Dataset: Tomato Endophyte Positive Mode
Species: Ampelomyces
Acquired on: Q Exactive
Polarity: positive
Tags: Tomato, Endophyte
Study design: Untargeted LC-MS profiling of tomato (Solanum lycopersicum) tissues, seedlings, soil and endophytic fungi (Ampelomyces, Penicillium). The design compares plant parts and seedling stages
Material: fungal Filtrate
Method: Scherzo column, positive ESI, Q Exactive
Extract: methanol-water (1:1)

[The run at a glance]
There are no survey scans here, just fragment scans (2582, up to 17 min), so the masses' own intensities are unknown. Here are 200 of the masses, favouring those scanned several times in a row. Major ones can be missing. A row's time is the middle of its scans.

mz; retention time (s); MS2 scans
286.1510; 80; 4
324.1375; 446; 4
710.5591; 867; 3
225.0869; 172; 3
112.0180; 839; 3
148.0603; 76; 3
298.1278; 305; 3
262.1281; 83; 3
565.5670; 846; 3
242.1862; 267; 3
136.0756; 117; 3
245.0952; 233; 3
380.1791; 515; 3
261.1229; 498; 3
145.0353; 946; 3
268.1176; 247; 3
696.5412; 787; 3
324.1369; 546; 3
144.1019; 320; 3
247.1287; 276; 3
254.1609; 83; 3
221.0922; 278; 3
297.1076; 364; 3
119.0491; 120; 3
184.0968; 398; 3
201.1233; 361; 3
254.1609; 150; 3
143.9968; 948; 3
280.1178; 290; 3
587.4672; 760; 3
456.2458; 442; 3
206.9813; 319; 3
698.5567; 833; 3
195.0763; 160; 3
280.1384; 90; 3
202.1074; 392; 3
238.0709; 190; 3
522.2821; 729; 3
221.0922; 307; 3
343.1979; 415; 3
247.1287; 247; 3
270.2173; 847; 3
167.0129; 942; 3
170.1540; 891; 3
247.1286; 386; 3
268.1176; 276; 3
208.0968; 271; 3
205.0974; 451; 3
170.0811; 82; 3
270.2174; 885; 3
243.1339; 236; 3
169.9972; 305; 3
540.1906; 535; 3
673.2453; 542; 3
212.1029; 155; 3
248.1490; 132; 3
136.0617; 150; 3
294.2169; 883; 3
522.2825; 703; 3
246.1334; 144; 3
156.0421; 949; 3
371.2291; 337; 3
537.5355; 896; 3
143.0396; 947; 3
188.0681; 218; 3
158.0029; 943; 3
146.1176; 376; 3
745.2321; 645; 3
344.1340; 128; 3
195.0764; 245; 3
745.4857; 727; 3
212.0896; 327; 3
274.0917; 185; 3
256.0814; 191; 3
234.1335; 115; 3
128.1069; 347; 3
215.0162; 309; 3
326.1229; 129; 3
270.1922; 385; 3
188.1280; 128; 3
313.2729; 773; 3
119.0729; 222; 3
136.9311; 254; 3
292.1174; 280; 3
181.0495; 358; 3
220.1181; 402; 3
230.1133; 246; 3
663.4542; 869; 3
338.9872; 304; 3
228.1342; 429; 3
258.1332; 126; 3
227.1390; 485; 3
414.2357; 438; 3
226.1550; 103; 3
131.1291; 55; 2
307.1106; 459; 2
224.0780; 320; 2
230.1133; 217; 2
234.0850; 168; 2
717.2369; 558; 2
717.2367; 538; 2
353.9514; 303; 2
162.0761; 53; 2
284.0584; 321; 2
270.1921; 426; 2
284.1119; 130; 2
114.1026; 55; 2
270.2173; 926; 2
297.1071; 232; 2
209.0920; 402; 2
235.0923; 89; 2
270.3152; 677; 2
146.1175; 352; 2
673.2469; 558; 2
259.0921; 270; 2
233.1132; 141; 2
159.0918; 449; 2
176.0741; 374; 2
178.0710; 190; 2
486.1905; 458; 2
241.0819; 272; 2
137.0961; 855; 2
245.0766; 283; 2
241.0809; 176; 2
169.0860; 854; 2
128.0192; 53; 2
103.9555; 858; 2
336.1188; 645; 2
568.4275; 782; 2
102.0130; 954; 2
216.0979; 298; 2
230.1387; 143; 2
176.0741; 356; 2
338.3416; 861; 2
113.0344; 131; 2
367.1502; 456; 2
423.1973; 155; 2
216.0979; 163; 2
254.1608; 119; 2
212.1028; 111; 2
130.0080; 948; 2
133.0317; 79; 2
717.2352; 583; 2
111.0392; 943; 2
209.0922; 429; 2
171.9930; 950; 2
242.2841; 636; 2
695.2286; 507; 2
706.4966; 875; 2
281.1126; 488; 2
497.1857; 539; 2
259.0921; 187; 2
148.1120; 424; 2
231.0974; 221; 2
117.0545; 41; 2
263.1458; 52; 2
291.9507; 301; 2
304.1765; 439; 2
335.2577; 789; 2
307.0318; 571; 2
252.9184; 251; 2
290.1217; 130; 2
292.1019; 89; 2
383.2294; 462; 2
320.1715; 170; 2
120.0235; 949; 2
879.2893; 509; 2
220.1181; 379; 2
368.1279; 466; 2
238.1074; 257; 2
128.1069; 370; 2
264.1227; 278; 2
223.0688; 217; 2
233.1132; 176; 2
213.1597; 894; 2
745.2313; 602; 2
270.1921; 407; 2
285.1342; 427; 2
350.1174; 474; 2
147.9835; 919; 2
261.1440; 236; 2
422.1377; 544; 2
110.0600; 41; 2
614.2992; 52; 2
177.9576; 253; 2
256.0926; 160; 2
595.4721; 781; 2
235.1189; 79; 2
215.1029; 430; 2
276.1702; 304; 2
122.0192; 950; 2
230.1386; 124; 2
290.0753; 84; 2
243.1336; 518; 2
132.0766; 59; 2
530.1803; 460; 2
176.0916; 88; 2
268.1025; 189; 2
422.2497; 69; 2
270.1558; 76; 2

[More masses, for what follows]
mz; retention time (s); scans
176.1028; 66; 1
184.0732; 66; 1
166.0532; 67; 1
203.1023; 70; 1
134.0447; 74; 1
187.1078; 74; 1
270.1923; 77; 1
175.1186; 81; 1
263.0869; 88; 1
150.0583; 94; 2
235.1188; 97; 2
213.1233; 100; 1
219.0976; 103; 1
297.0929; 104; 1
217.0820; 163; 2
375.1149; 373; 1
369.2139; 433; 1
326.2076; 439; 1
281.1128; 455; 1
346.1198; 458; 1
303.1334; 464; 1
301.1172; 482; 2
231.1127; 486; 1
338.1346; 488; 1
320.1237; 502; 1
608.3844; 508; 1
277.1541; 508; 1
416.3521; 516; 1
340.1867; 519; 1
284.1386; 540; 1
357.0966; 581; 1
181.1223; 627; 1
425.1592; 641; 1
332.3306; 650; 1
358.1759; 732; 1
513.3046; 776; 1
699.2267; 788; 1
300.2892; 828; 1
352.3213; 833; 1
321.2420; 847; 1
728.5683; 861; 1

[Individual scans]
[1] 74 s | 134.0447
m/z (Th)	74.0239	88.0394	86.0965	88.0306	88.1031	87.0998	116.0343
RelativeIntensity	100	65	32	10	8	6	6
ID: Losses from the precursor: CH2O2 to 88.0394, C2H4O2 to 74.0239. Likely Aspartic acid, NC(CC(=O)O)C(=O)O (C4H7NO4, [M+H]+). Estimated probability 0.89. Likely class: Carboxylic acids and derivatives. A better scan would help confirm this.
Ranked candidates for C4H7NO4 [M+H]+: Aspartic acid, NC(CC(=O)O)C(=O)O, p=0.89; not listed, p=0.11

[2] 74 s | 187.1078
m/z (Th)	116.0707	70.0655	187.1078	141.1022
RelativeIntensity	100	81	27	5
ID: Likely Alanyl-proline, CC(N)C(=O)N1CCCC1C(=O)O or a close isomer (C8H14N2O3, [M+H]+). Estimated probability 0.73. Likely class: Carboxylic acids and derivatives.

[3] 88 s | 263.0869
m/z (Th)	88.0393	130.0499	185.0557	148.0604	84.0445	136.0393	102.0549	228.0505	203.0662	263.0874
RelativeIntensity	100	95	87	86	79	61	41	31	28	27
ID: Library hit: Asp-Glu; C9H14N2O7; [M+H]+; NC(CC(=O)O)C(=O)NC(CCC(=O)O)C(=O)O. No standard was run, so an isomer is possible.

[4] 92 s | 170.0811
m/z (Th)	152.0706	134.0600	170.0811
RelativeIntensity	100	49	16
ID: pyridoxine, Cc1ncc(CO)c(CO)c1O; C8H11NO3, [M+H]+. No standard was run. Estimated probability 0.91.
Ranked candidates for C8H11NO3 [M+H]+: pyridoxine, Cc1ncc(CO)c(CO)c1O, p=0.91; not listed, p=0.09

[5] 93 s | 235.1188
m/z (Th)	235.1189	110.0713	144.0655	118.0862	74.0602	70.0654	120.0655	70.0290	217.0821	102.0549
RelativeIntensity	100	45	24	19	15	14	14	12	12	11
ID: Cyclo(his-pro), O=C1C(Cc2cnc[nH]2)N=C(O)C2CCCN12; C11H14N4O2, [M+H]+. No standard was run. Estimated probability 1.00.
Ranked candidates for C11H14N4O2 [M+H]+: Cyclo(his-pro), O=C1C(Cc2cnc[nH]2)N=C(O)C2CCCN12, p=1.00; not listed, p=0.00

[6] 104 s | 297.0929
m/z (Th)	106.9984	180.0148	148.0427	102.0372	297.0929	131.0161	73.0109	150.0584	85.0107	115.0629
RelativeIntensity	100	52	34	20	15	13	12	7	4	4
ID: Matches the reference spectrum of Penicillamine disulfide. Formula C10H20N2O4S2, ion [M+H]+, structure CC(C)(SSC(C)(C)C(N)C(=O)O)C(N)C(=O)O.

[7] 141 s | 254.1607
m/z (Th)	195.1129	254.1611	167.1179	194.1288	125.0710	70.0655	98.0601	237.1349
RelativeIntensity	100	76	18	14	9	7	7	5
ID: [M+H]+ of C11H19N5O2; a weak lead is Verpacamide A, NC(N)=NCCCC1NC(=O)C2CCCN2C1=O or something close to it. Estimated probability 0.60. Likely class: Carboxylic acids and derivatives.

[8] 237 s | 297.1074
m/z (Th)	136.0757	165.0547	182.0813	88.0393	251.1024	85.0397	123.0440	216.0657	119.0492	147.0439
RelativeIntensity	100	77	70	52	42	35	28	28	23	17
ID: Losses from the precursor: CH2O2 to 251.1024. Likely Aspartyltyrosine, NC(CC(=O)O)C(=O)NC(Cc1ccc(O)cc1)C(=O)O or a close isomer (C13H16N2O6, [M+H]+). Estimated probability 0.73. Likely class: Carboxylic acids and derivatives.

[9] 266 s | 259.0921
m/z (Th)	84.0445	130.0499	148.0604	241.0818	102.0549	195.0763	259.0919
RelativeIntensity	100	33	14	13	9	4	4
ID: Losses from the precursor: H2O to 241.0818, C5H7NO3 to 130.0499. [M+H-H2O]+ of C10H16N2O7; a weak lead is Glu-glu, NC(CCC(=O)O)C(=O)NC(CCC(=O)O)C(=O)O or something close to it. Estimated probability 0.52. Likely class: Carboxylic acids and derivatives.
Ranked candidates: Glu-glu, NC(CCC(=O)O)C(=O)NC(CCC(=O)O)C(=O)O as [M+H-H2O]+, p=0.36; PyroGlu-Glu, O=C(O)CCC(NC(=O)C1CCC(=O)N1)C(=O)O as [M+H]+, p=0.17; .gamma.-Glutamyl-L-glutamic Acid, NC(CCC(=O)NC(CCC(=O)O)C(=O)O)C(=O)O as [M+H-H2O]+, p=0.08; not listed, p=0.39

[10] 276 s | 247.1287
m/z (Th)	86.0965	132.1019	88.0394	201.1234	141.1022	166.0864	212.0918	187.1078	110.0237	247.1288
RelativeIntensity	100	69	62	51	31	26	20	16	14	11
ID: Neutral formula C10H18N2O5 ([M+H]+); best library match aspartylleucine, SMILES O=C(O)C(CC(C)C)NC(=O)C(N)CC(=O)O. Regioisomers cannot be ruled out by MS2.

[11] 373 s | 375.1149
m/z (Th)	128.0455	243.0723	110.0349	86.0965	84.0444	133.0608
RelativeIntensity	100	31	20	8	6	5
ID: Losses from the precursor: C5H8O4 to 243.0723. [M+H]+ of C13H18N4O9; a weak lead is Nc1c(C(=O)NC(CC(=O)O)C(=O)O)ncn1C1OC(CO)C(O)C1O or something close to it. Estimated probability 0.52. Likely class: Purine nucleosides.
Ranked candidates for C13H18N4O9 [M+H]+: Nc1c(C(=O)NC(CC(=O)O)C(=O)O)ncn1C1OC(CO)C(O)C1O, p=0.48; not listed, p=0.52

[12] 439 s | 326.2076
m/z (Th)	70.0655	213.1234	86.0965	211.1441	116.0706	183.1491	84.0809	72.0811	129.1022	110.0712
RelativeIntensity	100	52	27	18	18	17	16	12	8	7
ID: [M+H]+ of C16H27N3O4; a weak lead is Ile-Pro-Pro, CCC(C)C(N)C(=O)N1CCCC1C(=O)N1CCCC1C(=O)O or something close to it. Estimated probability 0.56.

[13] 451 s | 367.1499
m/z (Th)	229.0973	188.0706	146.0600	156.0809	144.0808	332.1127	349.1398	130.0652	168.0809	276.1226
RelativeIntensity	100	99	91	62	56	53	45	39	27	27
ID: Tentative: 1-beta-D-Glucopyranosyl-L-tryptophan (C17H22N2O7, [M+H]+), NC(Cc1cn(C2OC(CO)C(O)C(O)C2O)c2ccccc12)C(=O)O, or a close isomer. Belongs to Nucleosides, nucleotides, and analogues > Nucleoside and nucleotide analogues.

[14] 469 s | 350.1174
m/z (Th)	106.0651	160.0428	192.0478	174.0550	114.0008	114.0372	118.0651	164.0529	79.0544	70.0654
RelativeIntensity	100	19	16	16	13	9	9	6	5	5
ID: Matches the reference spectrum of Ampicillin. Formula C16H19N3O4S, ion [M+H]+, structure OC(=O)C1N2C(=O)C(N=C(O)C(N)c3ccccc3)C2SC1(C)C. (Organoheterocyclic compounds / Lactams)

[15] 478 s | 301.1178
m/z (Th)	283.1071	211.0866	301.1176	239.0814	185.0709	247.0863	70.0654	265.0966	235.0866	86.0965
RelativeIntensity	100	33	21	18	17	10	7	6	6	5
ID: Losses from the precursor: H2O to 283.1071. [M+H]+ of C16H16N2O4; best candidate, uncertain: 3,4,5-trihydroxy-1-(9H-pyrido[3,4-b]indol-1-yl)pentan-1-one, O=C(CC(O)C(O)CO)c1nccc2c1[nH]c1ccccc12. Estimated probability 0.63. Likely class: Harmala alkaloids.
Ranked candidates for C16H16N2O4 [M+H]+: 3,4,5-trihydroxy-1-(9H-pyrido[3,4-b]indol-1-yl)pentan-1-one, O=C(CC(O)C(O)CO)c1nccc2c1[nH]c1ccccc12, p=0.63; 3,4,5-trihydroxy-2-(9H-pyrido[3,4-b]indol-1-yl)pentanal, O=CC(c1nccc2c1[nH]c1ccccc12)C(O)C(O)CO, p=0.03; not listed, p=0.34

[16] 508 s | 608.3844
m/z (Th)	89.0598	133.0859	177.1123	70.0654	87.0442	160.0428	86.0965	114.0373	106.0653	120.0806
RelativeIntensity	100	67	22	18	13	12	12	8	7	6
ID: Likely HO-PEG13-OH, OCCOCCOCCOCCOCCOCCOCCOCCOCCOCCOCCOCCOCCO (C26H54O14, [M+NH4]+). Estimated probability 0.84.
Ranked candidates for C26H54O14 [M+NH4]+: HO-PEG13-OH, OCCOCCOCCOCCOCCOCCOCCOCCOCCOCCOCCOCCOCCO, p=0.84; not listed, p=0.16

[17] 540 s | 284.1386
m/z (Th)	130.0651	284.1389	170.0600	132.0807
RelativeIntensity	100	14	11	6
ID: [M+H]+, C16H17N3O2, O=C1NC(Cc2c[nH]c3ccccc23)C(=O)N2CCCC12, cyclo(L-Trp-L-Pro) [level 2]. Class: Organic acids and derivatives > Carboxylic acids and derivatives.

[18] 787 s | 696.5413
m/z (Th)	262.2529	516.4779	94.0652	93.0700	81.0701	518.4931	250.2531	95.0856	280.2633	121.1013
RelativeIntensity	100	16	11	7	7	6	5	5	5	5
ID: Losses from the precursor: C6H12O6 to 516.4779. Tentatively the lipid HexCer 34:3;O2 (C40H73NO8, [M+H]+). Estimated probability 0.56.

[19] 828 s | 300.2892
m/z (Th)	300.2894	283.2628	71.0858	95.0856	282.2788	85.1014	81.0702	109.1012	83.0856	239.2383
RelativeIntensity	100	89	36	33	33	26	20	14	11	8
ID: Losses from the precursor: NH3 to 283.2628, H2O to 282.2788. Likely Palmitoylethanolamide, CCCCCCCCCCCCCCCC(=O)NCCO or a close isomer (C18H37NO2, [M+H]+). Estimated probability 0.75. Likely class: Organonitrogen compounds.

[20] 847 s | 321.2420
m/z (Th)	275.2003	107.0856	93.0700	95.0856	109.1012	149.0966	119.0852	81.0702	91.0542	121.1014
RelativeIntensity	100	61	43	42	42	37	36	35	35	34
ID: Losses from the precursor: C2H6O to 275.2003. Tentatively the lipid FA 18:4;O ethyl ester (C20H32O3, [M+H]+). Estimated probability 0.69.

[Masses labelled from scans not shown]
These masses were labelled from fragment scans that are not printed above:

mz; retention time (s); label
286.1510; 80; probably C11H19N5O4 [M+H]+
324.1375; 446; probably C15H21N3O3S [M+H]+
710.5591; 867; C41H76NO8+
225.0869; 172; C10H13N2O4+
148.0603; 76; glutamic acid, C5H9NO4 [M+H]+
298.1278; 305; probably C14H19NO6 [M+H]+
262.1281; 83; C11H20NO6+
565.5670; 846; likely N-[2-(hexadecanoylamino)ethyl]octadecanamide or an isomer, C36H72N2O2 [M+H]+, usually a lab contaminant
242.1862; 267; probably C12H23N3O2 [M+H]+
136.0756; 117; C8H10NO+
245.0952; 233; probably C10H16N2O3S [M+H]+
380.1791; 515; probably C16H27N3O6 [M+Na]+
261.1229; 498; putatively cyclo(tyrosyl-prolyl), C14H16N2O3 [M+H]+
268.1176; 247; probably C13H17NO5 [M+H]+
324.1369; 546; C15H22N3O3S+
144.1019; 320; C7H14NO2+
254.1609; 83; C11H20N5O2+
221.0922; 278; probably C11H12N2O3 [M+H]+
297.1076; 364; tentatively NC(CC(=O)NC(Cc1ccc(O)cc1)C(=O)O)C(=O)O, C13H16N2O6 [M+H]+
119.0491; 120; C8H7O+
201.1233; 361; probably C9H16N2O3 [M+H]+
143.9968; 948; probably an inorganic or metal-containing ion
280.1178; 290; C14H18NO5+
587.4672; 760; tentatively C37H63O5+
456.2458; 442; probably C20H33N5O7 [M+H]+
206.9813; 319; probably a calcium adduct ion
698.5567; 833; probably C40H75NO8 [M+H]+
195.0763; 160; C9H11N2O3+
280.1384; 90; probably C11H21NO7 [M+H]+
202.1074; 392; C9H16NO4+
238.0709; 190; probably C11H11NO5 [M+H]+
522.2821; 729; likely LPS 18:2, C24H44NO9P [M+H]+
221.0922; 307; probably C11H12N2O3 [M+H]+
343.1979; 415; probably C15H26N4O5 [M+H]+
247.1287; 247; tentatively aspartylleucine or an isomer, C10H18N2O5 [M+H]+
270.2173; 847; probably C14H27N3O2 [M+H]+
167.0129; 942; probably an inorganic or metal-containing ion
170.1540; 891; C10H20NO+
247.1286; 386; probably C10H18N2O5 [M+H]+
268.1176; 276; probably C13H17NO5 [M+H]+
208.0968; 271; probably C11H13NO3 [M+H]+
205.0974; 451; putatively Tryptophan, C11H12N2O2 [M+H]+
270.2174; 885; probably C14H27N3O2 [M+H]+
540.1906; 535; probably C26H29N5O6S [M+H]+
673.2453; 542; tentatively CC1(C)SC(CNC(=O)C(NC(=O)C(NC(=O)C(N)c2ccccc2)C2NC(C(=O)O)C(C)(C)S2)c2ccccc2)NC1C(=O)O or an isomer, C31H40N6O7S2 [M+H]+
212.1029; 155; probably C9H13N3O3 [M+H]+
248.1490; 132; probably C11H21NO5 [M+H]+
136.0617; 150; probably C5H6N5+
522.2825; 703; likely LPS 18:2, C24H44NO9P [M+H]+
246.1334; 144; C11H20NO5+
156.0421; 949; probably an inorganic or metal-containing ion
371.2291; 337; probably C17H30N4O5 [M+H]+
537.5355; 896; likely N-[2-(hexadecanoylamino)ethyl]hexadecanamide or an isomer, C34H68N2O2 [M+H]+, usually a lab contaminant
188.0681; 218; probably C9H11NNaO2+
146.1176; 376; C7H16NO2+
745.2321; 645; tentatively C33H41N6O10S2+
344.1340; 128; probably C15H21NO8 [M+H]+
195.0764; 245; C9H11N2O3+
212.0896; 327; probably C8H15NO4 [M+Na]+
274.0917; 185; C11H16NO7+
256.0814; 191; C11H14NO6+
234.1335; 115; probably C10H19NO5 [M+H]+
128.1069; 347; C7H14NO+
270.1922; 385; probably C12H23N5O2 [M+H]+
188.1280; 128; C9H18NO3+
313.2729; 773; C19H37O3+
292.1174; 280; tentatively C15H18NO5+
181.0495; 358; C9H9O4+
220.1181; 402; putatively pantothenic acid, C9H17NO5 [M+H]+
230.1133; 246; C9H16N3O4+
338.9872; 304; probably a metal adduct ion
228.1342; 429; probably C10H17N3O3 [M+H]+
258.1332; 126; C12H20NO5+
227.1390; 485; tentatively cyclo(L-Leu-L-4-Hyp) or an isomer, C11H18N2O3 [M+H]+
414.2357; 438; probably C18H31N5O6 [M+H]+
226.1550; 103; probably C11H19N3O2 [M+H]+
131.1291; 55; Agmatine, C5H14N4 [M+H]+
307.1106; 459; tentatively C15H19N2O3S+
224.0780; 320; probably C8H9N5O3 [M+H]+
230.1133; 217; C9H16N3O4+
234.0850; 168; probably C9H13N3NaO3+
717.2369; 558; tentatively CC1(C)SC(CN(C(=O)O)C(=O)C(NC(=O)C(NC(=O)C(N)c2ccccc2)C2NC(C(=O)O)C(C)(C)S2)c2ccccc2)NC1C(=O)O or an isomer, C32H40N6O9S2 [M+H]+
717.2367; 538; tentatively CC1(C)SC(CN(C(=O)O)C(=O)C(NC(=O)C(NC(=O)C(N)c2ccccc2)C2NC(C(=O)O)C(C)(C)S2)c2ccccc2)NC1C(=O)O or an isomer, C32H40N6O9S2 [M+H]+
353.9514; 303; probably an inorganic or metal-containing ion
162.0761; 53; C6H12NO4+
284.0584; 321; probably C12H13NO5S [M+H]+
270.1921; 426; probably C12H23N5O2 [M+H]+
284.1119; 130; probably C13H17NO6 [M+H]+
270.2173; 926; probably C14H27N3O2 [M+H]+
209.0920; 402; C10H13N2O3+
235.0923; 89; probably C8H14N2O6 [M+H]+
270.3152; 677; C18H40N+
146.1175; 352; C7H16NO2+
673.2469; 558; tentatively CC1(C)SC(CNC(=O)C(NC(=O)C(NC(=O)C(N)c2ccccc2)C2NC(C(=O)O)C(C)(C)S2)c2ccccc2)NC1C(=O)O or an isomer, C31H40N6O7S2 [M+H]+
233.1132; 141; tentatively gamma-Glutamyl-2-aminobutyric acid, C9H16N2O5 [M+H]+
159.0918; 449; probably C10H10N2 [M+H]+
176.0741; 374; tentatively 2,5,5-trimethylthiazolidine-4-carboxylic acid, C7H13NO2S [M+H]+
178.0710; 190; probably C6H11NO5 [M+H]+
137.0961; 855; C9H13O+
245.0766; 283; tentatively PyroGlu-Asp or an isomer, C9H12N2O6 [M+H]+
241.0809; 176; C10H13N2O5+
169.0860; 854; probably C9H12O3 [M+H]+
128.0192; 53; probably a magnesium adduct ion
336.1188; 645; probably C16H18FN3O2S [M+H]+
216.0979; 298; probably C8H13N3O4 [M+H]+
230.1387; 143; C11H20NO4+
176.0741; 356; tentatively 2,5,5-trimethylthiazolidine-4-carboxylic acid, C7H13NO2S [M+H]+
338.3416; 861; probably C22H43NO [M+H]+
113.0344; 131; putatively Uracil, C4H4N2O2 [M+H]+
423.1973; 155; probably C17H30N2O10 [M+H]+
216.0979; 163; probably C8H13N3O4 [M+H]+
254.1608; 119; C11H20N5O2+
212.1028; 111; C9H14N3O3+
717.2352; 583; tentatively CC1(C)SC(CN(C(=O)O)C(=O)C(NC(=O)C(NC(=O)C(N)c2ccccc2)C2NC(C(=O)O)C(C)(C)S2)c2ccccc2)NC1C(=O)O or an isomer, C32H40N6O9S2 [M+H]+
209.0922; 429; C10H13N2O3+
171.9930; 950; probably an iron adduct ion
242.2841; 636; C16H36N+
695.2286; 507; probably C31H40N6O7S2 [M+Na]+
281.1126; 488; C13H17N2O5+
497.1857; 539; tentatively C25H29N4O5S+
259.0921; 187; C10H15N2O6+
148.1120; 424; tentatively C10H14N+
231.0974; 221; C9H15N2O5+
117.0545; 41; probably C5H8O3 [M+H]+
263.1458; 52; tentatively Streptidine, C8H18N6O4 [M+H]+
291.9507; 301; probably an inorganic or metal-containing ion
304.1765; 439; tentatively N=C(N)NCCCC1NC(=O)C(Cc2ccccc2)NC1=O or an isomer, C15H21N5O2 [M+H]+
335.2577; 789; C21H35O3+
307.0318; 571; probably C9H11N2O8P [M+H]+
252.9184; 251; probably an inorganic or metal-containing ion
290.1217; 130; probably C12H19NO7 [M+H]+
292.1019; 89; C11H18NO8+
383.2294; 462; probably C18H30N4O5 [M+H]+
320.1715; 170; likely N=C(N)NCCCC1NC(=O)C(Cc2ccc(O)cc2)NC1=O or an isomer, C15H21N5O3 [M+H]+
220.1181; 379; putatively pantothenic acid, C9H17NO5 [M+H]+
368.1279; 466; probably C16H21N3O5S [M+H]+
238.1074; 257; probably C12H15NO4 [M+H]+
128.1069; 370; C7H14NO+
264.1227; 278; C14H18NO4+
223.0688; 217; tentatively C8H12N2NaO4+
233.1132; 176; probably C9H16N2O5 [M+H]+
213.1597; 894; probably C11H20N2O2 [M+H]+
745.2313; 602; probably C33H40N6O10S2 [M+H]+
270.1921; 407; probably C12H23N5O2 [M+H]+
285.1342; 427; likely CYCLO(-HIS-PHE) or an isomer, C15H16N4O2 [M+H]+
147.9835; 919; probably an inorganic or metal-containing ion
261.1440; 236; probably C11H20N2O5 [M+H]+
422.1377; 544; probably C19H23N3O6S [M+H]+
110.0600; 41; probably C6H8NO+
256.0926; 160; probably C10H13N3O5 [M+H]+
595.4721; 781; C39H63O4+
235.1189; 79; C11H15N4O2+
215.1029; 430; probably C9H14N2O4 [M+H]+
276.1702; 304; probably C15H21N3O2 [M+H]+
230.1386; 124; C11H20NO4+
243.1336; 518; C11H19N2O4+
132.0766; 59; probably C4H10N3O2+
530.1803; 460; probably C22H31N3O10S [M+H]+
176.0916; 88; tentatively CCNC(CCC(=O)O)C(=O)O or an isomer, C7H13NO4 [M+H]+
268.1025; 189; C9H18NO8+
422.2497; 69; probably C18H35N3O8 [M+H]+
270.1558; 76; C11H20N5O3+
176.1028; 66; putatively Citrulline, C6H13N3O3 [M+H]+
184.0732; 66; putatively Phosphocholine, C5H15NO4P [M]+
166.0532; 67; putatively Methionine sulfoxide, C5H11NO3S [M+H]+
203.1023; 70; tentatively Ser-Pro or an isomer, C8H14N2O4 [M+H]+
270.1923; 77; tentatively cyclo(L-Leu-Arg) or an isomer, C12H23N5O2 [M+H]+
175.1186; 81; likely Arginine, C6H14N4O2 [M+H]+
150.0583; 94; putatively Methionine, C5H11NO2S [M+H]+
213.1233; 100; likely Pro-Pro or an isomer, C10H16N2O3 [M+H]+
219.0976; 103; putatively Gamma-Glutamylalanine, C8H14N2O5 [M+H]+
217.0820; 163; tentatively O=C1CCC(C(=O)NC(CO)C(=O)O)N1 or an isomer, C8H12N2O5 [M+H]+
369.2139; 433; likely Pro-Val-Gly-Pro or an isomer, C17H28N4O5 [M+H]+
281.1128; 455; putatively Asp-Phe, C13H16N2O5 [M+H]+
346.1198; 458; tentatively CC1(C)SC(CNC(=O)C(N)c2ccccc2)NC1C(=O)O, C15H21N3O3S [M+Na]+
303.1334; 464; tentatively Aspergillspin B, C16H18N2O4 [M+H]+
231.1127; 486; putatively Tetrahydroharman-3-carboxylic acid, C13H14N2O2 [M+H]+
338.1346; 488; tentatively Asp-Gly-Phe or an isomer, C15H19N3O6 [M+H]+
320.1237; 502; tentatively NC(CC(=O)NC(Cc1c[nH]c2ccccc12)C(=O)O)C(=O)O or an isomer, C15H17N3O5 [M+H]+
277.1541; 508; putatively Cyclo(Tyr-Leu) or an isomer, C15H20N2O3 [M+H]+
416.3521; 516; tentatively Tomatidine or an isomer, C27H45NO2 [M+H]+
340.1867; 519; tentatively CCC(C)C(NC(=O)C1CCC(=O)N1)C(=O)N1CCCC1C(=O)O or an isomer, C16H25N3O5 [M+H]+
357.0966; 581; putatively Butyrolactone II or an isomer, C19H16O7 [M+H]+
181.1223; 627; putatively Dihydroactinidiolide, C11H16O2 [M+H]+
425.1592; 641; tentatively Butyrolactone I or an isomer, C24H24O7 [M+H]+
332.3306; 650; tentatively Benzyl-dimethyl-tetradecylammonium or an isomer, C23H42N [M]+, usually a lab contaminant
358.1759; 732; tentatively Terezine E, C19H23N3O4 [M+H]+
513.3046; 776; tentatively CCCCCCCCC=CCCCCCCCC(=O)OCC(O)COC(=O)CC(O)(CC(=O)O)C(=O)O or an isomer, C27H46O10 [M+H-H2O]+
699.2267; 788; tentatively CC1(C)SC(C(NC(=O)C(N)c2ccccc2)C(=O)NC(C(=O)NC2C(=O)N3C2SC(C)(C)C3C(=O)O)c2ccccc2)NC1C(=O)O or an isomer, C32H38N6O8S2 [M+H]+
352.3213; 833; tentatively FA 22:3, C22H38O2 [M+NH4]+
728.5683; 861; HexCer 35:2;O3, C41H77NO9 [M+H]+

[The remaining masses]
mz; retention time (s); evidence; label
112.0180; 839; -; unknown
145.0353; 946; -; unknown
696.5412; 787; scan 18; tentatively HexCer 34:3;O2, C40H73NO8 [M+H]+
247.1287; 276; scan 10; putatively aspartylleucine or an isomer, C10H18N2O5 [M+H]+
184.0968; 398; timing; probably [M+H-2H2O]+ of the molecule that gives 220.1181 (putatively pantothenic acid)
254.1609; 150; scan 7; tentatively Verpacamide A or an isomer, C11H19N5O2 [M+H]+
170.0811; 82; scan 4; pyridoxine, C8H11NO3 [M+H]+
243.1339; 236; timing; probably [M+H-H2O]+ of the molecule that gives 261.1440 (C11H20N2O5)
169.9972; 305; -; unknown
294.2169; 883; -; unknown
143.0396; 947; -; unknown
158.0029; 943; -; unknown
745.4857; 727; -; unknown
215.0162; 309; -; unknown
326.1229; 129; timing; probably [M+H-H2O]+ of the molecule that gives 344.1340 (C15H21NO8)
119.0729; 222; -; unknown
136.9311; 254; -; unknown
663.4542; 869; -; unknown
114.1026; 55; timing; probably [M+H-NH3]+ of the molecule that gives 131.1291 (Agmatine)
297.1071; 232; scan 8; likely Aspartyltyrosine or an isomer, C13H16N2O6 [M+H]+
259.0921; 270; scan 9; tentatively Glu-glu or an isomer, C10H16N2O7 [M+H-H2O]+
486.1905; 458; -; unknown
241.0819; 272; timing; probably [M+H-2H2O]+ of the molecule that gives 259.0921 (tentatively Glu-glu or an isomer)
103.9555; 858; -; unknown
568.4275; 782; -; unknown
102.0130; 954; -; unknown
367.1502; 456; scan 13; tentatively 1-beta-D-Glucopyranosyl-L-tryptophan or an isomer, C17H22N2O7 [M+H]+
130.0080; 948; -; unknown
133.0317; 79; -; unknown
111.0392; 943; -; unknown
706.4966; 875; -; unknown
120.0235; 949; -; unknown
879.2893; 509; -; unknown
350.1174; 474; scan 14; putatively Ampicillin, C16H19N3O4S [M+H]+
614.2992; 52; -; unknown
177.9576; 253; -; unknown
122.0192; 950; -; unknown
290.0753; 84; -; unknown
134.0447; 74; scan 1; likely Aspartic acid, C4H7NO4 [M+H]+
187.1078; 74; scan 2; likely Alanyl-proline or an isomer, C8H14N2O3 [M+H]+
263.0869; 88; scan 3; putatively Asp-Glu, C9H14N2O7 [M+H]+
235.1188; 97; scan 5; Cyclo(his-pro), C11H14N4O2 [M+H]+
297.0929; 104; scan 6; putatively Penicillamine disulfide, C10H20N2O4S2 [M+H]+
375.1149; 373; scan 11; tentatively Nc1c(C(=O)NC(CC(=O)O)C(=O)O)ncn1C1OC(CO)C(O)C1O or an isomer, C13H18N4O9 [M+H]+
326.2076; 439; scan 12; tentatively Ile-Pro-Pro or an isomer, C16H27N3O4 [M+H]+
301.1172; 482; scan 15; tentatively 3,4,5-trihydroxy-1-(9H-pyrido[3,4-b]indol-1-yl)pentan-1-one, C16H16N2O4 [M+H]+
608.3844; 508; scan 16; likely HO-PEG13-OH, C26H54O14 [M+NH4]+, usually a lab contaminant
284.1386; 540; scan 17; putatively cyclo(L-Trp-L-Pro), C16H17N3O2 [M+H]+
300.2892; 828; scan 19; likely Palmitoylethanolamide or an isomer, C18H37NO2 [M+H]+
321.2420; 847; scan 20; tentatively FA 18:4;O ethyl ester, C20H32O3 [M+H]+

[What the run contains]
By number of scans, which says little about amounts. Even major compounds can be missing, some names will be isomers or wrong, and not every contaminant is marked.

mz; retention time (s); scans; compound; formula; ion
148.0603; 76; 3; glutamic acid; C5H9NO4; [M+H]+
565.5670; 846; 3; likely N-[2-(hexadecanoylamino)ethyl]octadecanamide or an isomer, usually a lab contaminant; C36H72N2O2; [M+H]+
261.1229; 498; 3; putatively cyclo(tyrosyl-prolyl); C14H16N2O3; [M+H]+
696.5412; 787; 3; tentatively HexCer 34:3;O2; C40H73NO8; [M+H]+
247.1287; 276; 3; putatively aspartylleucine or an isomer; C10H18N2O5; [M+H]+
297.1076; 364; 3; tentatively NC(CC(=O)NC(Cc1ccc(O)cc1)C(=O)O)C(=O)O; C13H16N2O6; [M+H]+
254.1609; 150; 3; tentatively Verpacamide A or an isomer; C11H19N5O2; [M+H]+
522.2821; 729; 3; likely LPS 18:2; C24H44NO9P; [M+H]+
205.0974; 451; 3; putatively Tryptophan; C11H12N2O2; [M+H]+
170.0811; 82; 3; pyridoxine; C8H11NO3; [M+H]+
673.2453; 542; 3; tentatively CC1(C)SC(CNC(=O)C(NC(=O)C(NC(=O)C(N)c2ccccc2)C2NC(C(=O)O)C(C)(C)S2)c2ccccc2)NC1C(=O)O or an isomer; C31H40N6O7S2; [M+H]+
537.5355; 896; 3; likely N-[2-(hexadecanoylamino)ethyl]hexadecanamide or an isomer, usually a lab contaminant; C34H68N2O2; [M+H]+
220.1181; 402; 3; putatively pantothenic acid; C9H17NO5; [M+H]+
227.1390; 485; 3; tentatively cyclo(L-Leu-L-4-Hyp) or an isomer; C11H18N2O3; [M+H]+
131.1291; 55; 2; Agmatine; C5H14N4; [M+H]+
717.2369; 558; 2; tentatively CC1(C)SC(CN(C(=O)O)C(=O)C(NC(=O)C(NC(=O)C(N)c2ccccc2)C2NC(C(=O)O)C(C)(C)S2)c2ccccc2)NC1C(=O)O or an isomer; C32H40N6O9S2; [M+H]+
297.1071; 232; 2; likely Aspartyltyrosine or an isomer; C13H16N2O6; [M+H]+
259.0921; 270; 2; tentatively Glu-glu or an isomer; C10H16N2O7; [M+H-H2O]+
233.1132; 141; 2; tentatively gamma-Glutamyl-2-aminobutyric acid; C9H16N2O5; [M+H]+
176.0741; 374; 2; tentatively 2,5,5-trimethylthiazolidine-4-carboxylic acid; C7H13NO2S; [M+H]+
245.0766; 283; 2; tentatively PyroGlu-Asp or an isomer; C9H12N2O6; [M+H]+
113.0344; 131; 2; putatively Uracil; C4H4N2O2; [M+H]+
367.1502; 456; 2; tentatively 1-beta-D-Glucopyranosyl-L-tryptophan or an isomer; C17H22N2O7; [M+H]+
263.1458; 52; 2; tentatively Streptidine; C8H18N6O4; [M+H]+
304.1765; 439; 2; tentatively N=C(N)NCCCC1NC(=O)C(Cc2ccccc2)NC1=O or an isomer; C15H21N5O2; [M+H]+
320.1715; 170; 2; likely N=C(N)NCCCC1NC(=O)C(Cc2ccc(O)cc2)NC1=O or an isomer; C15H21N5O3; [M+H]+
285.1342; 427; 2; likely CYCLO(-HIS-PHE) or an isomer; C15H16N4O2; [M+H]+
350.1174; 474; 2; putatively Ampicillin; C16H19N3O4S; [M+H]+
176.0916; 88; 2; tentatively CCNC(CCC(=O)O)C(=O)O or an isomer; C7H13NO4; [M+H]+
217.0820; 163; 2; tentatively O=C1CCC(C(=O)NC(CO)C(=O)O)N1 or an isomer; C8H12N2O5; [M+H]+
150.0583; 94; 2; putatively Methionine; C5H11NO2S; [M+H]+
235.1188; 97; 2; Cyclo(his-pro); C11H14N4O2; [M+H]+
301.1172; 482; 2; tentatively 3,4,5-trihydroxy-1-(9H-pyrido[3,4-b]indol-1-yl)pentan-1-one; C16H16N2O4; [M+H]+
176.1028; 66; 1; putatively Citrulline; C6H13N3O3; [M+H]+
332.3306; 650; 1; tentatively Benzyl-dimethyl-tetradecylammonium or an isomer, usually a lab contaminant; C23H42N; [M]+
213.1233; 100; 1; likely Pro-Pro or an isomer; C10H16N2O3; [M+H]+
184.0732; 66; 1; putatively Phosphocholine; C5H15NO4P; [M]+
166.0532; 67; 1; putatively Methionine sulfoxide; C5H11NO3S; [M+H]+
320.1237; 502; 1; tentatively NC(CC(=O)NC(Cc1c[nH]c2ccccc12)C(=O)O)C(=O)O or an isomer; C15H17N3O5; [M+H]+
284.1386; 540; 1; putatively cyclo(L-Trp-L-Pro); C16H17N3O2; [M+H]+
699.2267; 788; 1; tentatively CC1(C)SC(C(NC(=O)C(N)c2ccccc2)C(=O)NC(C(=O)NC2C(=O)N3C2SC(C)(C)C3C(=O)O)c2ccccc2)NC1C(=O)O or an isomer; C32H38N6O8S2; [M+H]+
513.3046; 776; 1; tentatively CCCCCCCCC=CCCCCCCCC(=O)OCC(O)COC(=O)CC(O)(CC(=O)O)C(=O)O or an isomer; C27H46O10; [M+H-H2O]+
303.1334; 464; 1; tentatively Aspergillspin B; C16H18N2O4; [M+H]+
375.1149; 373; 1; tentatively Nc1c(C(=O)NC(CC(=O)O)C(=O)O)ncn1C1OC(CO)C(O)C1O or an isomer; C13H18N4O9; [M+H]+
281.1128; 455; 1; putatively Asp-Phe; C13H16N2O5; [M+H]+
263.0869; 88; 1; putatively Asp-Glu; C9H14N2O7; [M+H]+
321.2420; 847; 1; tentatively FA 18:4;O ethyl ester; C20H32O3; [M+H]+
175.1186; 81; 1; likely Arginine; C6H14N4O2; [M+H]+
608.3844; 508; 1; likely HO-PEG13-OH, usually a lab contaminant; C26H54O14; [M+NH4]+
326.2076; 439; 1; tentatively Ile-Pro-Pro or an isomer; C16H27N3O4; [M+H]+
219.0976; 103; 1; putatively Gamma-Glutamylalanine; C8H14N2O5; [M+H]+
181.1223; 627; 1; putatively Dihydroactinidiolide; C11H16O2; [M+H]+
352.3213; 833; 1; tentatively FA 22:3; C22H38O2; [M+NH4]+
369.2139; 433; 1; likely Pro-Val-Gly-Pro or an isomer; C17H28N4O5; [M+H]+
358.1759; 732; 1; tentatively Terezine E; C19H23N3O4; [M+H]+
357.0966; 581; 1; putatively Butyrolactone II or an isomer; C19H16O7; [M+H]+
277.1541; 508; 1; putatively Cyclo(Tyr-Leu) or an isomer; C15H20N2O3; [M+H]+
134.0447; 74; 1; likely Aspartic acid; C4H7NO4; [M+H]+
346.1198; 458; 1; tentatively CC1(C)SC(CNC(=O)C(N)c2ccccc2)NC1C(=O)O; C15H21N3O3S; [M+Na]+
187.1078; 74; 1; likely Alanyl-proline or an isomer; C8H14N2O3; [M+H]+
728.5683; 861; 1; HexCer 35:2;O3; C41H77NO9; [M+H]+
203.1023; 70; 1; tentatively Ser-Pro or an isomer; C8H14N2O4; [M+H]+
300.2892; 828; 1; likely Palmitoylethanolamide or an isomer; C18H37NO2; [M+H]+
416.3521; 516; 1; tentatively Tomatidine or an isomer; C27H45NO2; [M+H]+
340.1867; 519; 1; tentatively CCC(C)C(NC(=O)C1CCC(=O)N1)C(=O)N1CCCC1C(=O)O or an isomer; C16H25N3O5; [M+H]+
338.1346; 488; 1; tentatively Asp-Gly-Phe or an isomer; C15H19N3O6; [M+H]+
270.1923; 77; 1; tentatively cyclo(L-Leu-Arg) or an isomer; C12H23N5O2; [M+H]+
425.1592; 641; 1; tentatively Butyrolactone I or an isomer; C24H24O7; [M+H]+
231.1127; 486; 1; putatively Tetrahydroharman-3-carboxylic acid; C13H14N2O2; [M+H]+
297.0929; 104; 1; putatively Penicillamine disulfide; C10H20N2O4S2; [M+H]+